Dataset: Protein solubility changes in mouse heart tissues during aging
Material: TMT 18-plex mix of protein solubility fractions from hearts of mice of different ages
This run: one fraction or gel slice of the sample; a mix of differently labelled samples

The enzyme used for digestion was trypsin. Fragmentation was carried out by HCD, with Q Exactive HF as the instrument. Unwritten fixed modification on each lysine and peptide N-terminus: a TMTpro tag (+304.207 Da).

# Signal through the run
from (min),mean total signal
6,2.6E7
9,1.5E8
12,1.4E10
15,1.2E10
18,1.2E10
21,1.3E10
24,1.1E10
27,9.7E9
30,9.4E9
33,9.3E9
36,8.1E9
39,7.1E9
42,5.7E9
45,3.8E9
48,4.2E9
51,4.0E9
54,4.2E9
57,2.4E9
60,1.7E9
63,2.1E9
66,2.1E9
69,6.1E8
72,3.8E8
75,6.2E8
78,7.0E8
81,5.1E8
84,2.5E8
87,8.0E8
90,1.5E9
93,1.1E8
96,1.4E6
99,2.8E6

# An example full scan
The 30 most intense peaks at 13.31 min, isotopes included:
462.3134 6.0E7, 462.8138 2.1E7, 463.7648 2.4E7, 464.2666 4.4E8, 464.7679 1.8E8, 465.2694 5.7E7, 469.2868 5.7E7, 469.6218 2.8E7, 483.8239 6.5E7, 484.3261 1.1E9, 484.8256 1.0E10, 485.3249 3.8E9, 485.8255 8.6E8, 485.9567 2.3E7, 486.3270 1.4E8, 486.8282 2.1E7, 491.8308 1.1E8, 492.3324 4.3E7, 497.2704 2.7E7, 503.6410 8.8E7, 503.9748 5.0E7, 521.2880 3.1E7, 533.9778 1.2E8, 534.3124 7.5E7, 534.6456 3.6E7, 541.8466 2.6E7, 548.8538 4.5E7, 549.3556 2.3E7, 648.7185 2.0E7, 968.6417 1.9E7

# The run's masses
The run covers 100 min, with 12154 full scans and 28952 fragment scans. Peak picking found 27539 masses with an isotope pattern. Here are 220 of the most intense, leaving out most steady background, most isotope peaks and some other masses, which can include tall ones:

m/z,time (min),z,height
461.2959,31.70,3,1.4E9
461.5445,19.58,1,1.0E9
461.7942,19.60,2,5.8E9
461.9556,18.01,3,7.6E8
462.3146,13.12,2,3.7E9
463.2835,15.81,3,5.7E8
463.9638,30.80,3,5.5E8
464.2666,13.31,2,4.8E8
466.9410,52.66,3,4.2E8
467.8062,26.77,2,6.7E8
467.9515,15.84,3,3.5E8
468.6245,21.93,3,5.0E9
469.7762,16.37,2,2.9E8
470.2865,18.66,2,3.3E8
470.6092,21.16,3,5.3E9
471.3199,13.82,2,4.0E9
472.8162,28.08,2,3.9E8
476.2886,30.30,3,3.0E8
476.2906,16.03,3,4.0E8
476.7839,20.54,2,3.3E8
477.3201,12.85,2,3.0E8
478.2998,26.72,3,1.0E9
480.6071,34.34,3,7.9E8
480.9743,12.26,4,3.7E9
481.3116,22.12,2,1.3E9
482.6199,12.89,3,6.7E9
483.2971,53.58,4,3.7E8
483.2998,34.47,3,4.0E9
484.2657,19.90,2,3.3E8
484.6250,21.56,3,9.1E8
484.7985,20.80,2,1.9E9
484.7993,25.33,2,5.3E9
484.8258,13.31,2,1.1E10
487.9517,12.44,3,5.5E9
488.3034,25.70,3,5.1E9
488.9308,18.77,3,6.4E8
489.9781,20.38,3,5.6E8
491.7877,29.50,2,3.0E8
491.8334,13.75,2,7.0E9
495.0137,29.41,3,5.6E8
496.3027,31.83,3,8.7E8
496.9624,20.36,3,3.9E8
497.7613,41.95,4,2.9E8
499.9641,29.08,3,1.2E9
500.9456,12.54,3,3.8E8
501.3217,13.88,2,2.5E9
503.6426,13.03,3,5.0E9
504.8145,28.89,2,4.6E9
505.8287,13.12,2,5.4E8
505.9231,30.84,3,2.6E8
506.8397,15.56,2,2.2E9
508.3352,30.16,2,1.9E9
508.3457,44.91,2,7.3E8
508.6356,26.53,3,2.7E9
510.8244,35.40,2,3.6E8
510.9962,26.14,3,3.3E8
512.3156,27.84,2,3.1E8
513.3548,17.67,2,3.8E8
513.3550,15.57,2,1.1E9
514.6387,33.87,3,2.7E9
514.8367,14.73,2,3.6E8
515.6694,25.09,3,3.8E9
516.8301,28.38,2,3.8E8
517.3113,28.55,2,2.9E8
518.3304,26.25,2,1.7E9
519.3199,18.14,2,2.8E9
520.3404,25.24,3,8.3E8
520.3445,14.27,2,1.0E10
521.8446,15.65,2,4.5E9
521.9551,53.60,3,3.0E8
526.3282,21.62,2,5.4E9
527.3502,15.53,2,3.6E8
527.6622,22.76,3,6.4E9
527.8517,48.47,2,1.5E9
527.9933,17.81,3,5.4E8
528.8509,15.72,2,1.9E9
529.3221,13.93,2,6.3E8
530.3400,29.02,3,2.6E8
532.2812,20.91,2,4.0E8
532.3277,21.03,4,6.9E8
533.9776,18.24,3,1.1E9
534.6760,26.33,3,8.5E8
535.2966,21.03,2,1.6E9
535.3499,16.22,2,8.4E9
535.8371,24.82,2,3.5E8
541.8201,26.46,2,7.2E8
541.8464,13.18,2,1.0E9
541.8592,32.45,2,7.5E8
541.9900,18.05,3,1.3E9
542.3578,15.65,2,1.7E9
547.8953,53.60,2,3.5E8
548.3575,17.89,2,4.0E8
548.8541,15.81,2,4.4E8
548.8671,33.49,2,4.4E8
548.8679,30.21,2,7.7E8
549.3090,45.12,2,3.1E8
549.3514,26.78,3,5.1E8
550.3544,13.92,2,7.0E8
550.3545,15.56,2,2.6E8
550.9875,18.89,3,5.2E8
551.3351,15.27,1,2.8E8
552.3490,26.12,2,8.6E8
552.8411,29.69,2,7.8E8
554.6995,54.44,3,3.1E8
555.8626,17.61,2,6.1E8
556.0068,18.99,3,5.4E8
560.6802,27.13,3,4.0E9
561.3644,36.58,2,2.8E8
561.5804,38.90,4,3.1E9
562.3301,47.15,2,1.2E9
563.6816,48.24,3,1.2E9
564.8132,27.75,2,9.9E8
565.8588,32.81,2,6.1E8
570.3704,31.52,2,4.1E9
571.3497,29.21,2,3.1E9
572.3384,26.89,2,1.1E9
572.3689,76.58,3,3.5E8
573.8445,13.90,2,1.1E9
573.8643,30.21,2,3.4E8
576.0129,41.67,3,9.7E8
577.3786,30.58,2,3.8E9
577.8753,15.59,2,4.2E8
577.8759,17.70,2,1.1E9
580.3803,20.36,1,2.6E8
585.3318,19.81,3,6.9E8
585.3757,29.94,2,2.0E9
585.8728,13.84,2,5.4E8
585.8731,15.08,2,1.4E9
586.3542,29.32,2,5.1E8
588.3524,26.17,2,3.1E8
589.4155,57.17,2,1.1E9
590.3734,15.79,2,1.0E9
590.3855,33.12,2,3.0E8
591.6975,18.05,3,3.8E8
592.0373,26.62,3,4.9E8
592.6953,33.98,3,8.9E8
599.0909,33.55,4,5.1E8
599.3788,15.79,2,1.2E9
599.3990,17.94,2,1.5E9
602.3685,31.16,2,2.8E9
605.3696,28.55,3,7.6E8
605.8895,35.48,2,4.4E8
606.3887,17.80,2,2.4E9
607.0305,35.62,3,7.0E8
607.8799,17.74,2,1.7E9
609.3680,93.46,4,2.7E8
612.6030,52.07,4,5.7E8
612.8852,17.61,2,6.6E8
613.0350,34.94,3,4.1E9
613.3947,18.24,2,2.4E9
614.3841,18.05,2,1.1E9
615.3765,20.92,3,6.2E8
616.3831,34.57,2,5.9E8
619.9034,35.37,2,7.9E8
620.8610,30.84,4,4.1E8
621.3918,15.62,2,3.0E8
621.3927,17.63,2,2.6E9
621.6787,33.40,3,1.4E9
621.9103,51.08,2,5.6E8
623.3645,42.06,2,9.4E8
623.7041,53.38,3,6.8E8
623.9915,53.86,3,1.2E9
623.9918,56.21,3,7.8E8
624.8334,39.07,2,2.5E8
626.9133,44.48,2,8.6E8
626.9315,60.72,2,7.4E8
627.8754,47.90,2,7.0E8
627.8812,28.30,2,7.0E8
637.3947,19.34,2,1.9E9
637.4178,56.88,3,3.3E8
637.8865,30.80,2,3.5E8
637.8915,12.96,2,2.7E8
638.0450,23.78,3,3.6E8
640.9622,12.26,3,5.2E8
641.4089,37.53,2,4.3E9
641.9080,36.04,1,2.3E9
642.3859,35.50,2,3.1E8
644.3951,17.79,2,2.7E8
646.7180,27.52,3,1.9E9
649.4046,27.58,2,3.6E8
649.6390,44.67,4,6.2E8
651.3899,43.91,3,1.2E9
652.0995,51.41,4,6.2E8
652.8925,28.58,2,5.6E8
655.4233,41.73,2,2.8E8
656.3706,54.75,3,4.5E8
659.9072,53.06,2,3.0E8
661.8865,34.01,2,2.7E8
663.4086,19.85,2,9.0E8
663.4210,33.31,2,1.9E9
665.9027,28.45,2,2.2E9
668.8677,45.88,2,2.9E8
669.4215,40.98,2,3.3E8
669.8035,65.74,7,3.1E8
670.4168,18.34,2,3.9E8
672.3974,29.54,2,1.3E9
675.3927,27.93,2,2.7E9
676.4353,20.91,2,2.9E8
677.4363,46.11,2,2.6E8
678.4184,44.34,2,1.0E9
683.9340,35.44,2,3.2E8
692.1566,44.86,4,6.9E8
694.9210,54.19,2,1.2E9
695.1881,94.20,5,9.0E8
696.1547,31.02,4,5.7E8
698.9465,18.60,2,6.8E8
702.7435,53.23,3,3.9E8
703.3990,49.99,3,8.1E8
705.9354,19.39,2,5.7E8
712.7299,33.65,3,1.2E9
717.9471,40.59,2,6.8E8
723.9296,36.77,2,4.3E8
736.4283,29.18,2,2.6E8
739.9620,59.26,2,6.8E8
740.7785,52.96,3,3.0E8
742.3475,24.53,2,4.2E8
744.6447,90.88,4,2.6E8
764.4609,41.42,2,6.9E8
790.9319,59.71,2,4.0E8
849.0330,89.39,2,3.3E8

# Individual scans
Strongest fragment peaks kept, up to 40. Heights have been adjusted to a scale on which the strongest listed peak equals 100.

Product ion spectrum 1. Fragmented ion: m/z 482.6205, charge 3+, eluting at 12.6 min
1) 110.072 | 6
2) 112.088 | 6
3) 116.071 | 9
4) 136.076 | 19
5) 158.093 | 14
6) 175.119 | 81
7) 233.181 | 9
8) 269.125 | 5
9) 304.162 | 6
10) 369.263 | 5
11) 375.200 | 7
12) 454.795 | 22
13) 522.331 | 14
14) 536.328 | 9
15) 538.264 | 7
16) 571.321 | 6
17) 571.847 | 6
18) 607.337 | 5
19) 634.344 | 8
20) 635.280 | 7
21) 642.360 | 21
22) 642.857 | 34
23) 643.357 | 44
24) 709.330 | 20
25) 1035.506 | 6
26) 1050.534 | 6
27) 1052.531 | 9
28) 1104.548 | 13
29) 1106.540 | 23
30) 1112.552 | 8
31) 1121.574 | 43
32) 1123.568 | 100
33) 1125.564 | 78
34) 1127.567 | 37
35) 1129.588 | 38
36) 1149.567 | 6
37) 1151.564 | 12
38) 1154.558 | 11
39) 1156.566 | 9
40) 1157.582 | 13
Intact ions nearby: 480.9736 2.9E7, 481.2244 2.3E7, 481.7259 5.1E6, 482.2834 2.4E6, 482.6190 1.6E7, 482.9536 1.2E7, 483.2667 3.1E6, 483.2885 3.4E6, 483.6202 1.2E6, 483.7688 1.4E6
First choice: KGNYAER
Assignment confidence: 99%
What each peak is:
mz,ion
175.12,y1
454.80,b3++
709.33,y6
136.08,imm. Y
158.09,y1-NH3
536.33,b4++
538.26,y4
635.28,y5-NH3
375.20,y3
112.09,imm. R-NH3
304.16,y2
571.85,b5++
369.26,b1++

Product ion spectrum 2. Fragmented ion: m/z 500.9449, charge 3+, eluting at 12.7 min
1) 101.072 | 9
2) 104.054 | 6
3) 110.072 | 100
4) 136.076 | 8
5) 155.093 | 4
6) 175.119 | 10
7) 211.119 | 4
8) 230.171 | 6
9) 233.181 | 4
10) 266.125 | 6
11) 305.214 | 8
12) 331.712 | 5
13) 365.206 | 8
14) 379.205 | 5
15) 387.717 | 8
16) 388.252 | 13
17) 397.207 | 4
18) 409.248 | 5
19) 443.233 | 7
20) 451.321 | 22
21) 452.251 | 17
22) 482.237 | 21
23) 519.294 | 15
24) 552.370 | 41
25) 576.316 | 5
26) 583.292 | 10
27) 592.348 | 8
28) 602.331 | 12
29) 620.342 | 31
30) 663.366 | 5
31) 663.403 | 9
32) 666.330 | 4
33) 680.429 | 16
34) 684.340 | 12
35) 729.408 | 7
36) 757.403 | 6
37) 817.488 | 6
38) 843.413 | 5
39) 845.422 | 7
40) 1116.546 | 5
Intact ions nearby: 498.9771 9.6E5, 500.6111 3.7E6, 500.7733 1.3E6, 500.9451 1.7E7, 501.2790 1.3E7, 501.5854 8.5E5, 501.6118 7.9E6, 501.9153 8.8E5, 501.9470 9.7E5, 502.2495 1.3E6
First choice: M[Oxidation]MTHQTK
Assignment confidence: 98%
What each peak is:
mz,ion
110.07,imm. H
552.37,y2
620.34,b3-CH4SO
451.32,y1
452.25,b1
680.43,y3
519.29,b2-CH4SO
684.34,b3
583.29,b2
663.40,y3-NH3
101.07,imm. Q
305.21,intact tag
757.40,b4-CH4SO
817.49,y4
104.05,imm. M
266.13,HQ internal
409.25,y4++
331.71,y3-H2O++
666.33,b3-H2O

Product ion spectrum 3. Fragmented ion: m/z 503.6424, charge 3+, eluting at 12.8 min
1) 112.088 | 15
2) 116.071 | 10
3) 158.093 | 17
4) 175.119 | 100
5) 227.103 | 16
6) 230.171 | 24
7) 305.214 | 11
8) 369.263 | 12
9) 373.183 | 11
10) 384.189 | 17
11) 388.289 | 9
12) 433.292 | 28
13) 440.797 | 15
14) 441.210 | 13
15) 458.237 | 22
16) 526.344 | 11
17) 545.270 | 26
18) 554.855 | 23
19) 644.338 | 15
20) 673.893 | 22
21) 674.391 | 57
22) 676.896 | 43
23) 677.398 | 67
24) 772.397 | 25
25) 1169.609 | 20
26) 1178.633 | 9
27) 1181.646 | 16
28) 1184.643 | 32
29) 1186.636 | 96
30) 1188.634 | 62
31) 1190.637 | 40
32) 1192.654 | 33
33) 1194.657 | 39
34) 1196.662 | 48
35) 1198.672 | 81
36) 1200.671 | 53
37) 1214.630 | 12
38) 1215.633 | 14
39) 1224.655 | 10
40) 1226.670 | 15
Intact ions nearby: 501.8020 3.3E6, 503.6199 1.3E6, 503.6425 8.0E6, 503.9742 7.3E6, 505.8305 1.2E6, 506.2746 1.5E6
First choice: KQVSGPER
Assignment confidence: 99%
What each peak is:
mz,ion
175.12,y1
433.29,b2++
545.27,y5
772.40,y7
554.86,b5++
458.24,y4
158.09,y1-NH3
384.19,y3-NH3
644.34,y6
112.09,imm. R-NH3
441.21,y4-NH3
369.26,b1++
526.34,b4++
305.21,intact tag

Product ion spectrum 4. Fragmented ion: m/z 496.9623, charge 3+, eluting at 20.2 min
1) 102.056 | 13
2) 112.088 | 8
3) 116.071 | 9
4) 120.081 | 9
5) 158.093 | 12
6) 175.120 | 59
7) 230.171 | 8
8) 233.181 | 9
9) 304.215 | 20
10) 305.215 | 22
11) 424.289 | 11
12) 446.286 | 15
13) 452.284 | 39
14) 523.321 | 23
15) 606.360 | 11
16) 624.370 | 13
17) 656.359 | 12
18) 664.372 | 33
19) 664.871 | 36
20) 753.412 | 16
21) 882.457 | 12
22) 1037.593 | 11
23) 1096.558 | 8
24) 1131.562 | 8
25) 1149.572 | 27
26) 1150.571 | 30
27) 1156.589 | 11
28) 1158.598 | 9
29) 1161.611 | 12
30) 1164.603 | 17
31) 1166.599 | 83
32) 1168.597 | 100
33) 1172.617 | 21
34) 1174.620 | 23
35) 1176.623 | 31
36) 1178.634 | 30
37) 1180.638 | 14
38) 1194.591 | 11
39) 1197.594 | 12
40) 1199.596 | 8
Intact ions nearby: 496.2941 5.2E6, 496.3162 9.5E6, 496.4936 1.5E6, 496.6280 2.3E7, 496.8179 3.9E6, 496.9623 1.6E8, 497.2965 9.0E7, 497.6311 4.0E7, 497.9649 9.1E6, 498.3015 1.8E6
First choice: FATEEKR
Assignment confidence: 99%
What each peak is:
mz,ion
175.12,y1
452.28,b1
523.32,b2
305.22,intact tag
304.22,y2++
753.41,b4
624.37,b3
102.06,imm. E
158.09,y1-NH3
882.46,b5
1037.59,y6
606.36,b3-H2O
424.29,a1
120.08,imm. F
112.09,imm. R-NH3

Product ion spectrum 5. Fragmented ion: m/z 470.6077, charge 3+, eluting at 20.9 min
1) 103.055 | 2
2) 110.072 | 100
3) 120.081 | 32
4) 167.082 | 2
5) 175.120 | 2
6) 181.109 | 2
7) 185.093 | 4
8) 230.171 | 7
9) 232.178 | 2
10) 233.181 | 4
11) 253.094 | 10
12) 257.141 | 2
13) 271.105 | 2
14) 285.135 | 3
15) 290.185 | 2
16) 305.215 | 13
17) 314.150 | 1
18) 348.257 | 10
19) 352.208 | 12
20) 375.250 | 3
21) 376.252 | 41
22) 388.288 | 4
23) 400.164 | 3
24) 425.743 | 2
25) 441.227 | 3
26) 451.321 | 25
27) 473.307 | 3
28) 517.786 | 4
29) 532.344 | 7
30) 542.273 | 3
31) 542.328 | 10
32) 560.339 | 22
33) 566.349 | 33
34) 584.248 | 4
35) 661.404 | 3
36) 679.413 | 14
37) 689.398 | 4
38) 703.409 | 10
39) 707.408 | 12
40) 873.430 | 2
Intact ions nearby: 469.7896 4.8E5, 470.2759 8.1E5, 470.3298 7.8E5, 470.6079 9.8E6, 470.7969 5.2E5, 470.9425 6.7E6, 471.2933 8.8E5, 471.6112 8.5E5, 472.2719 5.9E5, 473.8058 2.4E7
First choice: APSFHDK
Assignment confidence: 99%
What each peak is:
mz,ion
110.07,imm. H
376.25,b1
566.35,y2
120.08,imm. F
451.32,y1
560.34,b3
679.41,a4
305.22,intact tag
352.21,y3++
707.41,b4
348.26,a1
253.09,HD internal
542.33,b3-H2O
703.41,y3
532.34,a3
689.40,b4-H2O
517.79,y6++
185.09,PS internal
584.25,PSFHD internal
285.14,FH internal
473.31,b2
400.16,FHD internal
167.08,PS-H2O internal
257.14,FH-CO internal
425.74,y4++

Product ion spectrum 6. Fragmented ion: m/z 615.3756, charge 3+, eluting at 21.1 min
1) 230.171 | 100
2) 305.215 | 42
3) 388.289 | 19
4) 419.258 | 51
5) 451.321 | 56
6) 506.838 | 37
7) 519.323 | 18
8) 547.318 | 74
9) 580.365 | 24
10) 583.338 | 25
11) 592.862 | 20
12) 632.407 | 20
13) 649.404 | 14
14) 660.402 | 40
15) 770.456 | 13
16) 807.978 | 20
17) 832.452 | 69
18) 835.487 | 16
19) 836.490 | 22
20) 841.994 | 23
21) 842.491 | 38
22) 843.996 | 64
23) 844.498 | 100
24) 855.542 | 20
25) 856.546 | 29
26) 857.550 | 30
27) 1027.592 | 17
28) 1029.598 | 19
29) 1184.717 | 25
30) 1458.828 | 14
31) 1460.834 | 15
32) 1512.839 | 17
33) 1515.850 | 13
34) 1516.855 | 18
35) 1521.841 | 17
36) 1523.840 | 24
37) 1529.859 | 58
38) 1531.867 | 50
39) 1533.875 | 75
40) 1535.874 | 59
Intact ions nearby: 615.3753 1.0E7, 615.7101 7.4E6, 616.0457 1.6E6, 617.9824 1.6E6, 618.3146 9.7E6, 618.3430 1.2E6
First choice: NQIGDKEK
Assignment confidence: 99%
What each peak is:
mz,ion
547.32,b2
832.45,b5
451.32,y1
419.26,b1
305.22,intact tag
660.40,b3
506.84,y3++
1184.72,y5
580.37,y2
632.41,a3
592.86,y5++
519.32,a2
649.40,y6++

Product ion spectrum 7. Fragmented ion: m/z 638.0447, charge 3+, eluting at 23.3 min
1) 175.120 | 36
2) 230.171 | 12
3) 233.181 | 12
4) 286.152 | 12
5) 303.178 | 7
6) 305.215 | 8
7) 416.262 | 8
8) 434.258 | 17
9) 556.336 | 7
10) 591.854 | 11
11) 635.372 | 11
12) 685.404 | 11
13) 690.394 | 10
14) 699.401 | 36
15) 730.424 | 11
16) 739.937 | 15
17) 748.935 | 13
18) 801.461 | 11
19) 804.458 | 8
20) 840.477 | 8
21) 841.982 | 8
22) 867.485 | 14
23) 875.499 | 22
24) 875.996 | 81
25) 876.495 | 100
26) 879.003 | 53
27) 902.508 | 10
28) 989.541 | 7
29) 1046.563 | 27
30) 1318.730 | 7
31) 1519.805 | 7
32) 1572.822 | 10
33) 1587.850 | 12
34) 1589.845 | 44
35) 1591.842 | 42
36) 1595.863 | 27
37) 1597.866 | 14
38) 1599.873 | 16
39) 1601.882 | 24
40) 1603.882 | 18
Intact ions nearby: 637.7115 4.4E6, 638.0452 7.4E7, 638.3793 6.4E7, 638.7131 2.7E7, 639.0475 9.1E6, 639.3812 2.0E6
First choice: EKGSTASQVLQR
Assignment confidence: 99%
What each peak is:
mz,ion
175.12,y1
699.40,b8++
1046.56,y10
434.26,b1
739.94,y11++
748.94,b9++
286.15,y2-NH3
635.37,b7++
801.46,y7
730.42,y6
591.85,b6++
690.39,b8-H2O++
902.51,y8
416.26,y3
305.22,intact tag
989.54,y9
556.34,b5++
303.18,y2

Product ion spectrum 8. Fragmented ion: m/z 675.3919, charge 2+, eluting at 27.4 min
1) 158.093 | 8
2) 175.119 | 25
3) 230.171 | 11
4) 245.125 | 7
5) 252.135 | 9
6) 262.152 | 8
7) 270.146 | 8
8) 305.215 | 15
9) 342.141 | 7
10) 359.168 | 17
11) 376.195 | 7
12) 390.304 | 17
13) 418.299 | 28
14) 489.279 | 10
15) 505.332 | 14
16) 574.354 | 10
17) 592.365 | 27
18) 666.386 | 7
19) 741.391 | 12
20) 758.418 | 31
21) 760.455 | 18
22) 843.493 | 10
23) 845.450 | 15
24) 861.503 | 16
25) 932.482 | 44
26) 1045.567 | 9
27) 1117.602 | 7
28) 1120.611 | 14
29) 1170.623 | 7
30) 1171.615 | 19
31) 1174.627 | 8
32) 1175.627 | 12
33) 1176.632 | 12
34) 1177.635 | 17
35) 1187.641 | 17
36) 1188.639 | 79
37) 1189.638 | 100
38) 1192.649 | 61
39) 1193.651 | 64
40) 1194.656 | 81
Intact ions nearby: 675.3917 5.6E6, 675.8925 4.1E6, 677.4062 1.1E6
First choice: LSSPATLNSR
Assignment confidence: 99%
What each peak is:
mz,ion
932.48,y9
758.42,y7
418.30,b1
592.37,b3
175.12,y1
760.46,b5
390.30,a1
359.17,y3-NH3
861.50,b6
305.22,intact tag
845.45,y8
505.33,b2
741.39,y7-NH3
574.35,b3-H2O
843.49,b6-H2O
489.28,y4
252.14,PAT-H2O internal
270.15,PAT internal
262.15,y2
158.09,y1-NH3
666.39,prec-H2O++
376.20,y3
245.13,y2-NH3

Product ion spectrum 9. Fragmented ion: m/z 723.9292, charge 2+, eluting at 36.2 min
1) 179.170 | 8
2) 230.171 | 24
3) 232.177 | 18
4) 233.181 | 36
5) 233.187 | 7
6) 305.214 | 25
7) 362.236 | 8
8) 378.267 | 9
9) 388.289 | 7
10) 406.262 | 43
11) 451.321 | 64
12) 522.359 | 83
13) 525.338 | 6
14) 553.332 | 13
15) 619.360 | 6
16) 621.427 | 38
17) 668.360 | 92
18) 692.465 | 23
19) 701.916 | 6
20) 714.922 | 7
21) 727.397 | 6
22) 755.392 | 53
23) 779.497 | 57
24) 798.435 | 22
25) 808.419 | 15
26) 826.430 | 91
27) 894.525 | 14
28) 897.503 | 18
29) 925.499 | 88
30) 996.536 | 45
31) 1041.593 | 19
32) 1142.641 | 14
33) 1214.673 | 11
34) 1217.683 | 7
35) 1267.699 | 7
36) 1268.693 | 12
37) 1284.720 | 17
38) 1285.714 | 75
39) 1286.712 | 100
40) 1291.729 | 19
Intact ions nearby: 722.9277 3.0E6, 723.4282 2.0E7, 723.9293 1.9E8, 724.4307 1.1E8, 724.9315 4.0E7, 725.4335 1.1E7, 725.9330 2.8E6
First choice: TFDSAVAK
Assignment confidence: 99%
What each peak is:
mz,ion
668.36,b3
826.43,b5
925.50,b6
522.36,y2
451.32,y1
779.50,y5
755.39,b4
996.54,b7
406.26,b1
621.43,y3
305.21,intact tag
692.47,y4
798.44,a5
1041.59,y7
897.50,a6
808.42,b5-H2O
894.53,y6
553.33,b2
378.27,a1
714.92,prec-H2O++
727.40,a4
525.34,a2

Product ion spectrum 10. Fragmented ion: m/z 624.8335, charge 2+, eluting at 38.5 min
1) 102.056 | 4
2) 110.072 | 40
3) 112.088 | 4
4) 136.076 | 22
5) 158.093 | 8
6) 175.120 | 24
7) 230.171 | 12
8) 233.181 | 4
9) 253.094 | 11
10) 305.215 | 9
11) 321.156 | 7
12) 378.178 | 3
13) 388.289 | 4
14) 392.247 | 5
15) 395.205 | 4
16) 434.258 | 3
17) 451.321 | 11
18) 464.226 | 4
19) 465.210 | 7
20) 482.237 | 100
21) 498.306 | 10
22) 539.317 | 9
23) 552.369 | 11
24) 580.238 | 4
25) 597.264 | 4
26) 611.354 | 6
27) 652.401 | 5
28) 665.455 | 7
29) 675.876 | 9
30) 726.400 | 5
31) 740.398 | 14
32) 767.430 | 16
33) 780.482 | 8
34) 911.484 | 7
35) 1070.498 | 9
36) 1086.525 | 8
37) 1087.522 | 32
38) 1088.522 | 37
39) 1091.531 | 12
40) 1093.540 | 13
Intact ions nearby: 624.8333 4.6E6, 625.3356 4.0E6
First choice: SFLDSGYR
Assignment confidence: 99%
What each peak is:
mz,ion
482.24,y4
175.12,y1
136.08,imm. Y
767.43,b4
539.32,b2
305.22,intact tag
158.09,y1-NH3
911.48,b6
321.16,y2-NH3
465.21,y4-NH3
392.25,b1
652.40,b3
597.26,y5
395.21,y3
580.24,y5-NH3
464.23,y4-H2O
112.09,imm. R-NH3
378.18,y3-NH3

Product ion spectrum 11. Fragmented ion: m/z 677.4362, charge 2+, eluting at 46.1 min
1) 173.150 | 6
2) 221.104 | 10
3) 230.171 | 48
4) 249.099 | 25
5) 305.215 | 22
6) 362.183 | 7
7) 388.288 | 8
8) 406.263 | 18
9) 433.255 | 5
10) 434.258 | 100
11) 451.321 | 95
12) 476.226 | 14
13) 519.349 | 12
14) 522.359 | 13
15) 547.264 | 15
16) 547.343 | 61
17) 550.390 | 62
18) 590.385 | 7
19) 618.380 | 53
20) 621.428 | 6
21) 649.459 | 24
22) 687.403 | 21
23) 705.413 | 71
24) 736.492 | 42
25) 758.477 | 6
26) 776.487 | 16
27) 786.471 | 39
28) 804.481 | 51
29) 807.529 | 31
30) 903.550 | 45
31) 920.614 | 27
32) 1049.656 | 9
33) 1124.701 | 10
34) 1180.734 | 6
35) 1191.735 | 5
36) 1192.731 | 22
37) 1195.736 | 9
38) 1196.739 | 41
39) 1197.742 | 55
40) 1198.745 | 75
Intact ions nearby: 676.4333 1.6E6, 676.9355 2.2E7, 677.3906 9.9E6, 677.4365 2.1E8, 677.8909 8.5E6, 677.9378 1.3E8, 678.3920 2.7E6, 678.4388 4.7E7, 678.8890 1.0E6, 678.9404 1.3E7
First choice: EIASVVK
Assignment confidence: 99%
What each peak is:
mz,ion
434.26,b1
451.32,y1
705.41,b4
550.39,y2
547.34,b2
618.38,b3
804.48,b5
903.55,b6
736.49,y4
786.47,b5-H2O
807.53,y5
920.61,y6
649.46,y3
305.22,intact tag
687.40,b4-H2O
406.26,a1
776.49,a5
519.35,a2
590.39,a3

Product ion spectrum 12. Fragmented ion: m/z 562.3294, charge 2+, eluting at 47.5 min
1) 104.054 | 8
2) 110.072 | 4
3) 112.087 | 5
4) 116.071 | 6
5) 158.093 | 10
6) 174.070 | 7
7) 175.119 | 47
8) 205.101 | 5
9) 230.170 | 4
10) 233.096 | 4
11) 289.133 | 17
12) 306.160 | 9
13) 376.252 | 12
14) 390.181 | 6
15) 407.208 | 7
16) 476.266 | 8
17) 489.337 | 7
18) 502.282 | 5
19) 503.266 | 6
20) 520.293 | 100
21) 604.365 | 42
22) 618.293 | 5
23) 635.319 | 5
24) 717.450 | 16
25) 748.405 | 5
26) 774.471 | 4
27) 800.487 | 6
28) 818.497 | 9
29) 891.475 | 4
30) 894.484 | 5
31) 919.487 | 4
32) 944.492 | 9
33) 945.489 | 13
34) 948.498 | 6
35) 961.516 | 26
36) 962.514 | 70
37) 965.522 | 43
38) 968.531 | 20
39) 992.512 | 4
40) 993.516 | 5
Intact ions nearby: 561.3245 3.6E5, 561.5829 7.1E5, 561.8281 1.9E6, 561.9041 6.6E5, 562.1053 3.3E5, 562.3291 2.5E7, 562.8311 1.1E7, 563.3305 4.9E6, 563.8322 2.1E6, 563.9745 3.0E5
First choice: ALDLTMR
Assignment confidence: 99%
What each peak is:
mz,ion
520.29,y4
175.12,y1
604.37,b3
289.13,y2-NH3
717.45,b4
376.25,b1
158.09,y1-NH3
818.50,b5
306.16,y2
104.05,imm. M
407.21,y3
489.34,b2
390.18,y3-NH3
503.27,y4-NH3
800.49,b5-H2O
502.28,y4-H2O
618.29,y5-NH3
205.10,TM-CO internal
112.09,imm. R-NH3
635.32,y5
748.41,y6
233.10,TM internal

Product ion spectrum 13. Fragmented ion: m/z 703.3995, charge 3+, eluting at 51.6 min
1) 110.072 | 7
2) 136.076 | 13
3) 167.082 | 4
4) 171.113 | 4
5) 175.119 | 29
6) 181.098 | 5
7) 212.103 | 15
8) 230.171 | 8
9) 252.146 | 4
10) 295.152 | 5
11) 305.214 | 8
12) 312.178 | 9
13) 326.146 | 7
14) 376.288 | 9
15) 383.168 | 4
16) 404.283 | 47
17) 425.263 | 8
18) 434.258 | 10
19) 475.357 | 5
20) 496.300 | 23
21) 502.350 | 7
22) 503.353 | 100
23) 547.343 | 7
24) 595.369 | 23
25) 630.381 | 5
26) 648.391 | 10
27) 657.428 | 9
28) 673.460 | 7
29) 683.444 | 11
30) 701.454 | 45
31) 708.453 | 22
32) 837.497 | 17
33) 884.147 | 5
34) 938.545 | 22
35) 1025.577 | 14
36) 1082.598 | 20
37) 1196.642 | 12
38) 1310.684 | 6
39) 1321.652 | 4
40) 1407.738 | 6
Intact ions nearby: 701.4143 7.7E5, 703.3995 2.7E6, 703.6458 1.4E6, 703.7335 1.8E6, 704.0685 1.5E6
First choice: VVPTPNNGSTELVALHR
Assignment confidence: 99%
What each peak is:
mz,ion
503.35,b2
404.28,b1
701.45,b4
175.12,y1
595.37,y5
496.30,y4
708.45,y6
938.55,y8
1082.60,y10
837.50,y7
212.10,PN internal
1025.58,y9
1196.64,y11
683.44,b4-H2O
312.18,y2
376.29,a1
425.26,y3
305.21,intact tag
326.15,PNN internal
673.46,a4
110.07,imm. H
1310.68,y12
1407.74,y13
475.36,a2
295.15,y2-NH3
383.17,PNNG internal
171.11,VA internal

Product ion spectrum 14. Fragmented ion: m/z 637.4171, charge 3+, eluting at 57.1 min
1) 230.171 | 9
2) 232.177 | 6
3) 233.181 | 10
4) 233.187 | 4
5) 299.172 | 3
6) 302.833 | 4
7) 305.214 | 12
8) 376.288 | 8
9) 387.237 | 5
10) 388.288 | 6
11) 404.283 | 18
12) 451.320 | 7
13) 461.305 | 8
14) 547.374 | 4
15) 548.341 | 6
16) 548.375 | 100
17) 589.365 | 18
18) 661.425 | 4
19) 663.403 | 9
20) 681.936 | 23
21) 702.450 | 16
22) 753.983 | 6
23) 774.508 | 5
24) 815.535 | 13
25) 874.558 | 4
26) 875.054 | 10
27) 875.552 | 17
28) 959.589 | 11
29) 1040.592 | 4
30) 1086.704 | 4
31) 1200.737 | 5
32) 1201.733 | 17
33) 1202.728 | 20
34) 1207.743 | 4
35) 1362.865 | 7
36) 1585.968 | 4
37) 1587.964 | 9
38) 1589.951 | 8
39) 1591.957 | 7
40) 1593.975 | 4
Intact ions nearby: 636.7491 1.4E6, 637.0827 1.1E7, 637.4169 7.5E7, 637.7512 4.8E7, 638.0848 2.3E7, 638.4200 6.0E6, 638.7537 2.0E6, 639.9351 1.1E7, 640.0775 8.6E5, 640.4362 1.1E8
First choice: VGQLLKDPK
Assignment confidence: 99%
What each peak is:
mz,ion
548.38,y2
681.94,b7++
589.37,b3
404.28,b1
702.45,b4
815.54,b5
305.21,intact tag
663.40,y3
461.31,b2
376.29,a1
451.32,y1
1362.87,b7
548.34,KD internal
753.98,y8++
774.51,LLKD internal
661.43,LKD internal
299.17,GQL internal

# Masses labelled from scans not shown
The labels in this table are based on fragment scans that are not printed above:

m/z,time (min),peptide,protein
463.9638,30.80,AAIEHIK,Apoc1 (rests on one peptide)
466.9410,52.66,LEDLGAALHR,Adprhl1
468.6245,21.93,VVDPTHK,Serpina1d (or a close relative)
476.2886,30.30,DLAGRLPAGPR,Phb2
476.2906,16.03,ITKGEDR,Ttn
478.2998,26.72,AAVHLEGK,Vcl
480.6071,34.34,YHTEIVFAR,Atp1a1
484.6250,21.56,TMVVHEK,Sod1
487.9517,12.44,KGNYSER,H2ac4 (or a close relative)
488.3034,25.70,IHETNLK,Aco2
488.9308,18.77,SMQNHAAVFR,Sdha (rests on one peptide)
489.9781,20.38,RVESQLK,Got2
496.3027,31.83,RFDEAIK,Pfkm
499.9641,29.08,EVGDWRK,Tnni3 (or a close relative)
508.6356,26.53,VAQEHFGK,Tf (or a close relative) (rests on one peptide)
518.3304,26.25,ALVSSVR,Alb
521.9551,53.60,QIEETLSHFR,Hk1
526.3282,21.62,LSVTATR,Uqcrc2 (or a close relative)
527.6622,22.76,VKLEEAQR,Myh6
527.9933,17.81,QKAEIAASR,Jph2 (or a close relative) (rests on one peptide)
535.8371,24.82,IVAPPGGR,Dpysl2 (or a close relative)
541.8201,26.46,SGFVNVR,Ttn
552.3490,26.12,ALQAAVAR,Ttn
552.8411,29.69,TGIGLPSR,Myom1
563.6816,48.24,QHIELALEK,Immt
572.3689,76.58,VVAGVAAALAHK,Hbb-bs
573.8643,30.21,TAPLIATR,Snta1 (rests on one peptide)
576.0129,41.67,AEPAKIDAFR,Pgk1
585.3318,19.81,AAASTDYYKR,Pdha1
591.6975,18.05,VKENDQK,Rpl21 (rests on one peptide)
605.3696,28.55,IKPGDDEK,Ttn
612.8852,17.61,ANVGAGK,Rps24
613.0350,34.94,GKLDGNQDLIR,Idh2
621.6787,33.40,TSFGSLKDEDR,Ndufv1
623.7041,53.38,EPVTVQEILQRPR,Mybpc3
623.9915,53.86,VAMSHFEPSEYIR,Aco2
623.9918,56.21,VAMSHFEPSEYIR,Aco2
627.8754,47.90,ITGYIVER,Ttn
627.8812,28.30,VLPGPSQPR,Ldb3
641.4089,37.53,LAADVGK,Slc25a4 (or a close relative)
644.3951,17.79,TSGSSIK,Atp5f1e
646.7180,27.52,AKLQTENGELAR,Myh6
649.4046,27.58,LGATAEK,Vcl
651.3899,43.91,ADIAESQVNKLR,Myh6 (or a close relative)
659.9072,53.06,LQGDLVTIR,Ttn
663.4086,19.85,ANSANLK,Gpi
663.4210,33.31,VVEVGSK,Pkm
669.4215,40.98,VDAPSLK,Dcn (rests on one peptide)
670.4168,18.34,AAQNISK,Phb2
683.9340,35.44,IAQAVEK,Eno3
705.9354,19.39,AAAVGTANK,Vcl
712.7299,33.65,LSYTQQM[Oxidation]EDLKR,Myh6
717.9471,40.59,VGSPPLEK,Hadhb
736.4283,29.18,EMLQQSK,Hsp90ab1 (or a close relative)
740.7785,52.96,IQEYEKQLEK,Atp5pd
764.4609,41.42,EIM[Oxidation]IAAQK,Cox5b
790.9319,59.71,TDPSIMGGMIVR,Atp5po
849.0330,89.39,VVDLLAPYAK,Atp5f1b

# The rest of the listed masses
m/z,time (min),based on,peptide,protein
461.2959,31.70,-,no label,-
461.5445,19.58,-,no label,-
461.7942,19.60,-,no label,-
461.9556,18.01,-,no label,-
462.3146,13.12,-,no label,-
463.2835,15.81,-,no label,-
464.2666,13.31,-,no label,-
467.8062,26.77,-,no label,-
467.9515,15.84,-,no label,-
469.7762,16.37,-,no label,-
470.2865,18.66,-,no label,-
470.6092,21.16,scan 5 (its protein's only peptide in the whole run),APSFHDK,Cox7b (rests on one peptide)
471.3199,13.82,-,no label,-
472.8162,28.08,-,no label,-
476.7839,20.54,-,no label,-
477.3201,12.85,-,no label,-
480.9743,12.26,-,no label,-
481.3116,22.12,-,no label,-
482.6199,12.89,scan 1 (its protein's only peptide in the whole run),KGNYAER,H2aj (or a close relative) (rests on one peptide)
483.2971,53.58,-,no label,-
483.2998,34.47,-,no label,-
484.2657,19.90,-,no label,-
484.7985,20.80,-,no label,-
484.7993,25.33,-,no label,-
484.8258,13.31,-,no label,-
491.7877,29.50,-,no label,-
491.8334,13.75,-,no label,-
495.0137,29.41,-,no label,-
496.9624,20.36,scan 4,FATEEKR,Ttn
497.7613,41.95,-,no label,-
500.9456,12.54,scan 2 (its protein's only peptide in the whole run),M[Oxidation]MTHQTK,mt-Nd2 (rests on one peptide)
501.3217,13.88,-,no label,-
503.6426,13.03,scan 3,KQVSGPER,Cryab
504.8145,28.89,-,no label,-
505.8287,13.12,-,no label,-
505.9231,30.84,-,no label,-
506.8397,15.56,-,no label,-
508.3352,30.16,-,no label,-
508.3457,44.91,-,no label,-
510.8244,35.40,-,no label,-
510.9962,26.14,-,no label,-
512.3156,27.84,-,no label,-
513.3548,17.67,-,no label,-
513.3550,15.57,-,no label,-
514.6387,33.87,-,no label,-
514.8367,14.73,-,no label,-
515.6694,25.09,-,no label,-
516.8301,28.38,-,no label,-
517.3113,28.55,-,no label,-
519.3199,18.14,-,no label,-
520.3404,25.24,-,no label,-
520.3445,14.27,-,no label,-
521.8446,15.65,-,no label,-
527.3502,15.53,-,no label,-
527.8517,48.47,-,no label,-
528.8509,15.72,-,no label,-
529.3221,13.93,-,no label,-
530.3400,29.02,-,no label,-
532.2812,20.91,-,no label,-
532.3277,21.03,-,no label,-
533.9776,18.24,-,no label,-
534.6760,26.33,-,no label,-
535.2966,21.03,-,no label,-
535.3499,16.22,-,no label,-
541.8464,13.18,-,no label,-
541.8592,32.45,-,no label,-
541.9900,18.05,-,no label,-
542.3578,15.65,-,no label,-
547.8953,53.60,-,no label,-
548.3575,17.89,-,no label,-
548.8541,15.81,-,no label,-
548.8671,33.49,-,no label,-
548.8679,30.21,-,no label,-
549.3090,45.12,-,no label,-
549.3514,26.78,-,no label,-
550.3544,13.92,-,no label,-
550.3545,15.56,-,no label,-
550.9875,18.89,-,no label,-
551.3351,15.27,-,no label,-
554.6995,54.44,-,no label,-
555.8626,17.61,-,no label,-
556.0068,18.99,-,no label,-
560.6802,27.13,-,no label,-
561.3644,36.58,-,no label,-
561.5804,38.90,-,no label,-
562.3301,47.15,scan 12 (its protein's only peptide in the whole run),ALDLTMR,Uqcrb (rests on one peptide)
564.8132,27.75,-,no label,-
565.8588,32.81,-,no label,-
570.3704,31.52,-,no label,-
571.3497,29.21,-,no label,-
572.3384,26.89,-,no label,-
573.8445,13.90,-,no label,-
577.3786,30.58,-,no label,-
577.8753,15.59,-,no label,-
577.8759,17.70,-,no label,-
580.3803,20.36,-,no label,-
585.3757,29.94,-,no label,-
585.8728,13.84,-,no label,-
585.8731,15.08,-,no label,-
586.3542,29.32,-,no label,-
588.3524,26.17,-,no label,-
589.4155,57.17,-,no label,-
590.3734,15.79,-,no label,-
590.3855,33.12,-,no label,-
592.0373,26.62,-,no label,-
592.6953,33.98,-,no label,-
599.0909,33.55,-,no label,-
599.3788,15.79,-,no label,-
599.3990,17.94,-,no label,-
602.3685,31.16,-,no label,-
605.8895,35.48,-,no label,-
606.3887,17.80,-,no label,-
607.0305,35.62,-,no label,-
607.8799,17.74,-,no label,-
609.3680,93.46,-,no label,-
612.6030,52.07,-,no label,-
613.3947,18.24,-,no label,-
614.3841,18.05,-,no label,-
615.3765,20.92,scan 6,NQIGDKEK,Hspa5
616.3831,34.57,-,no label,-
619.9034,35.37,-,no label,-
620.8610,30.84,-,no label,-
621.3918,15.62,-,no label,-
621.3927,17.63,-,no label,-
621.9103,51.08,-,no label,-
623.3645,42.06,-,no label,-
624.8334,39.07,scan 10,SFLDSGYR,Vcl
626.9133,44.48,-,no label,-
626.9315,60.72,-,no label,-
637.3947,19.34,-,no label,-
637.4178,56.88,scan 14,VGQLLKDPK,Atp5po
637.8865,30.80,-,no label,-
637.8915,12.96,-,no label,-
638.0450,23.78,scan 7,EKGSTASQVLQR,Slc25a3
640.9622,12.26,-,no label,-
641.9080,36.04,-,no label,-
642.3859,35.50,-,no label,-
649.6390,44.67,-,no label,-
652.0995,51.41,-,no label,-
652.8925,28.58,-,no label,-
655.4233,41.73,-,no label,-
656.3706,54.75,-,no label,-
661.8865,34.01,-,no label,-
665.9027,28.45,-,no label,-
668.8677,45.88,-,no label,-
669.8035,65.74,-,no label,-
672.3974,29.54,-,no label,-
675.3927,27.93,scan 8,LSSPATLNSR,"Trypsin (P00761) of Sus scrofa, a contaminant"
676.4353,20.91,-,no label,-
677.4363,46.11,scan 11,EIASVVK,Got2
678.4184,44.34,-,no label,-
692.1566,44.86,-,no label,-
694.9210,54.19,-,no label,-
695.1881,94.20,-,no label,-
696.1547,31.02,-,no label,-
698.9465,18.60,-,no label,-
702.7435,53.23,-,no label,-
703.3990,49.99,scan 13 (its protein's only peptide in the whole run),VVPTPNNGSTELVALHR,Atp13a1 (rests on one peptide)
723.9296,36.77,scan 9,TFDSAVAK,Immt
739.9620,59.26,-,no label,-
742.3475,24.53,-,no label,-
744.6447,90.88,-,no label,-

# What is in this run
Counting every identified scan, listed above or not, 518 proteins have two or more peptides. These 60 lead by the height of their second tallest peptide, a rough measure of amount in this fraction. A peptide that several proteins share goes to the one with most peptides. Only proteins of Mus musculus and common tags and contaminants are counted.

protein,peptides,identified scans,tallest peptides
"Myosin-6 (Myh6, Q02566)",52,284,6.4E9 1.9E9 1.2E9
"Aconitate hydratase, mitochondrial (Aco2, Q99KI0)",6,122,5.1E9 1.2E9 6.0E7
"Titin (Ttn, A2ASS6)",116,314,8.6E8 7.6E8 7.2E8
"Vinculin (Vcl, Q64727)",10,34,1.0E9 5.7E8 3.6E8
"MICOS complex subunit Mic60 (Immt, Q8CAQ8)",12,48,1.2E9 4.3E8 1.8E8
"Beta-globin (Hbb-bs, A8DUK4)",5,55,9.5E8 3.5E8 2.7E7
"ATP synthase peripheral stalk subunit OSCP, mitochondrial (Atp5po, Q9DB20)",8,78,4.0E8 3.3E8 1.1E8
"Prohibitin-2 (Phb2, O35129)",3,7,3.9E8 3.0E8 7.4E5
"Aspartate aminotransferase, mitochondrial (Got2, P05202)",2,9,5.6E8 2.6E8
"Endoplasmic reticulum chaperone BiP (Hspa5, P20029)",7,36,6.2E8 2.5E8 1.5E8
"Myomesin-1 (Myom1, Q62234)",11,40,7.8E8 2.2E8 2.0E8
"Isocitrate dehydrogenase [NADP], mitochondrial (Idh2, P54071)",5,40,4.1E9 2.1E8 8.4E7
"Trifunctional enzyme subunit beta, mitochondrial (Hadhb, Q99JY0)",7,28,6.8E8 2.1E8 1.2E8
"Actin, cytoplasmic 2 (Actg1, P63260) (or a close relative)",9,26,8.0E8 1.9E8 4.2E7
"Troponin I, cardiac muscle (Tnni3, P48787)",5,11,1.2E9 1.7E8 5.0E7
"Phosphoglycerate kinase 1 (Pgk1, P09411)",6,22,9.7E8 1.6E8 1.7E7
"Pyruvate kinase PKM (Pkm, P52480)",6,83,1.9E9 1.5E8 8.9E7
"Alpha-crystallin B chain (Cryab, P23927)",3,61,5.0E9 1.5E8 5.5E7
"ADP/ATP translocase 1 (Slc25a4, P48962)",4,45,4.3E9 1.3E8 7.4E6
"ATP synthase F(1) complex catalytic subunit beta, mitochondrial (Atp5f1b, P56480)",13,51,3.3E8 1.2E8 6.2E7
"Nebulette (Nebl, B7ZCI2)",4,26,1.8E8 1.2E8 2.6E7
"Glycogen phosphorylase, muscle form (Pygm, Q9WUB3)",8,25,2.2E8 1.2E8 3.9E7
"Laminin subunit alpha-2 (Lama2, Q60675)",7,15,1.6E8 1.2E8 8.3E6
"Electron transfer flavoprotein-ubiquinone oxidoreductase, mitochondrial (Etfdh, Q921G7)",4,13,1.6E8 1.2E8 5.3E6
"Coiled-coil domain-containing protein 141 (Ccdc141, E9Q8Q6)",3,6,7.3E8 1.2E8 1.9E6
"Spectrin beta chain, non-erythrocytic 1 (Sptbn1, Q62261)",13,23,1.3E8 1.0E8 1.6E7
"NADH dehydrogenase [ubiquinone] flavoprotein 1, mitochondrial (Ndufv1, Q91YT0)",3,15,1.4E9 1.0E8 5.4E5
"Small ribosomal subunit protein uS9 (Rps16, P14131)",4,11,1.7E8 9.7E7 7.5E7
"Alpha-actinin-2 (Actn2, Q9JI91)",7,67,1.9E8 9.6E7 3.9E7
"Gelsolin (Gsn, P13020)",5,12,1.8E8 8.7E7 2.2E7
"Nexilin (Nexn, Q7TPW1)",5,12,2.1E8 8.7E7 1.4E7
"Ryanodine receptor 2 (Ryr2, E9Q401)",14,41,1.4E8 7.7E7 4.8E7
"NADH dehydrogenase [ubiquinone] 1 alpha subcomplex subunit 9, mitochondrial (Ndufa9, Q9DC69)",3,8,9.6E7 7.3E7 2.1E6
"Collagen alpha-3(VI) chain (Col6a3, E9PWQ3)",13,41,9.9E7 7.1E7 5.3E7
"Trifunctional enzyme subunit alpha, mitochondrial (Hadha, Q8BMS1)",7,27,1.2E8 7.0E7 4.9E7
"Plectin (Plec, Q9QXS1)",20,47,1.1E8 6.9E7 2.6E7
"Dystrophin (Dmd, P11531)",13,31,8.5E7 6.4E7 4.0E7
"Cytochrome c oxidase subunit 5B, mitochondrial (Cox5b, P19536)",3,12,6.9E8 6.1E7 8.1E6
"Trypsin (P00761, Sus scrofa), a common contaminant",3,17,2.7E9 5.9E7 1.5E6
"Mitochondrial carnitine/acylcarnitine carrier protein (Slc25a20, Q9Z2Z6)",3,10,1.2E8 5.8E7 1.3E7
"Myosin-7 (Myh7, Q91Z83)",6,20,1.4E8 5.5E7 1.4E7
"Apolipoprotein E (Apoe, P08226)",6,32,2.4E9 5.2E7 2.0E7
"Cytoplasmic dynein 1 heavy chain 1 (Dync1h1, Q9JHU4)",12,22,9.0E7 5.1E7 2.3E7
"LIM domain-binding protein 3 (Ldb3, Q9JKS4)",5,23,7.0E8 5.0E7 3.7E7
"Cytoplasmic aconitate hydratase (Aco1, P28271)",3,6,8.3E7 5.0E7 7.1E5
"ATP synthase F(1) complex subunit epsilon, mitochondrial (Atp5f1e, P56382)",2,3,2.7E8 5.0E7
"Protein disulfide-isomerase (P4hb, P09103)",4,13,5.3E7 4.9E7 1.1E6
"Eukaryotic translation initiation factor 4 gamma 1 (Eif4g1, Q6NZJ6)",3,7,5.4E7 4.6E7 0
"Pregnancy zone protein (Pzp, Q61838)",4,11,8.7E7 4.5E7 4.2E7
"Synaptopodin 2-like protein (Synpo2l, Q8BWB1)",2,5,1.1E8 4.3E7
"Medium-chain specific acyl-CoA dehydrogenase, mitochondrial (Acadm, P45952)",7,26,1.4E8 4.2E7 1.5E7
"ATP synthase F(1) complex subunit alpha, mitochondrial (Atp5f1a, Q03265)",9,25,5.2E9 4.2E7 3.2E7
"Filamin-C (Flnc, Q8VHX6)",5,17,1.3E8 4.2E7 2.7E7
"Hexokinase-2 (Hk2, O08528)",5,14,5.4E7 3.9E7 1.1E7
"F-actin-capping protein subunit beta (Capzb, P47757)",4,19,9.7E7 3.8E7 2.2E7
"Aldo-keto reductase family 1 member B1 (Akr1b1, P45376)",2,3,1.3E8 3.7E7
"Catenin alpha-3 (Ctnna3, Q65CL1)",4,6,5.1E7 3.6E7 2.3E6
"Malate dehydrogenase, mitochondrial (Mdh2, P08249)",5,25,1.2E8 3.5E7 1.1E7
"Laminin subunit beta-1 (Lamb1, P02469)",7,19,9.6E7 3.5E7 1.3E7
"Collagen alpha-2(VI) chain (Col6a2, Q02788)",3,10,7.0E7 3.5E7 1.9E6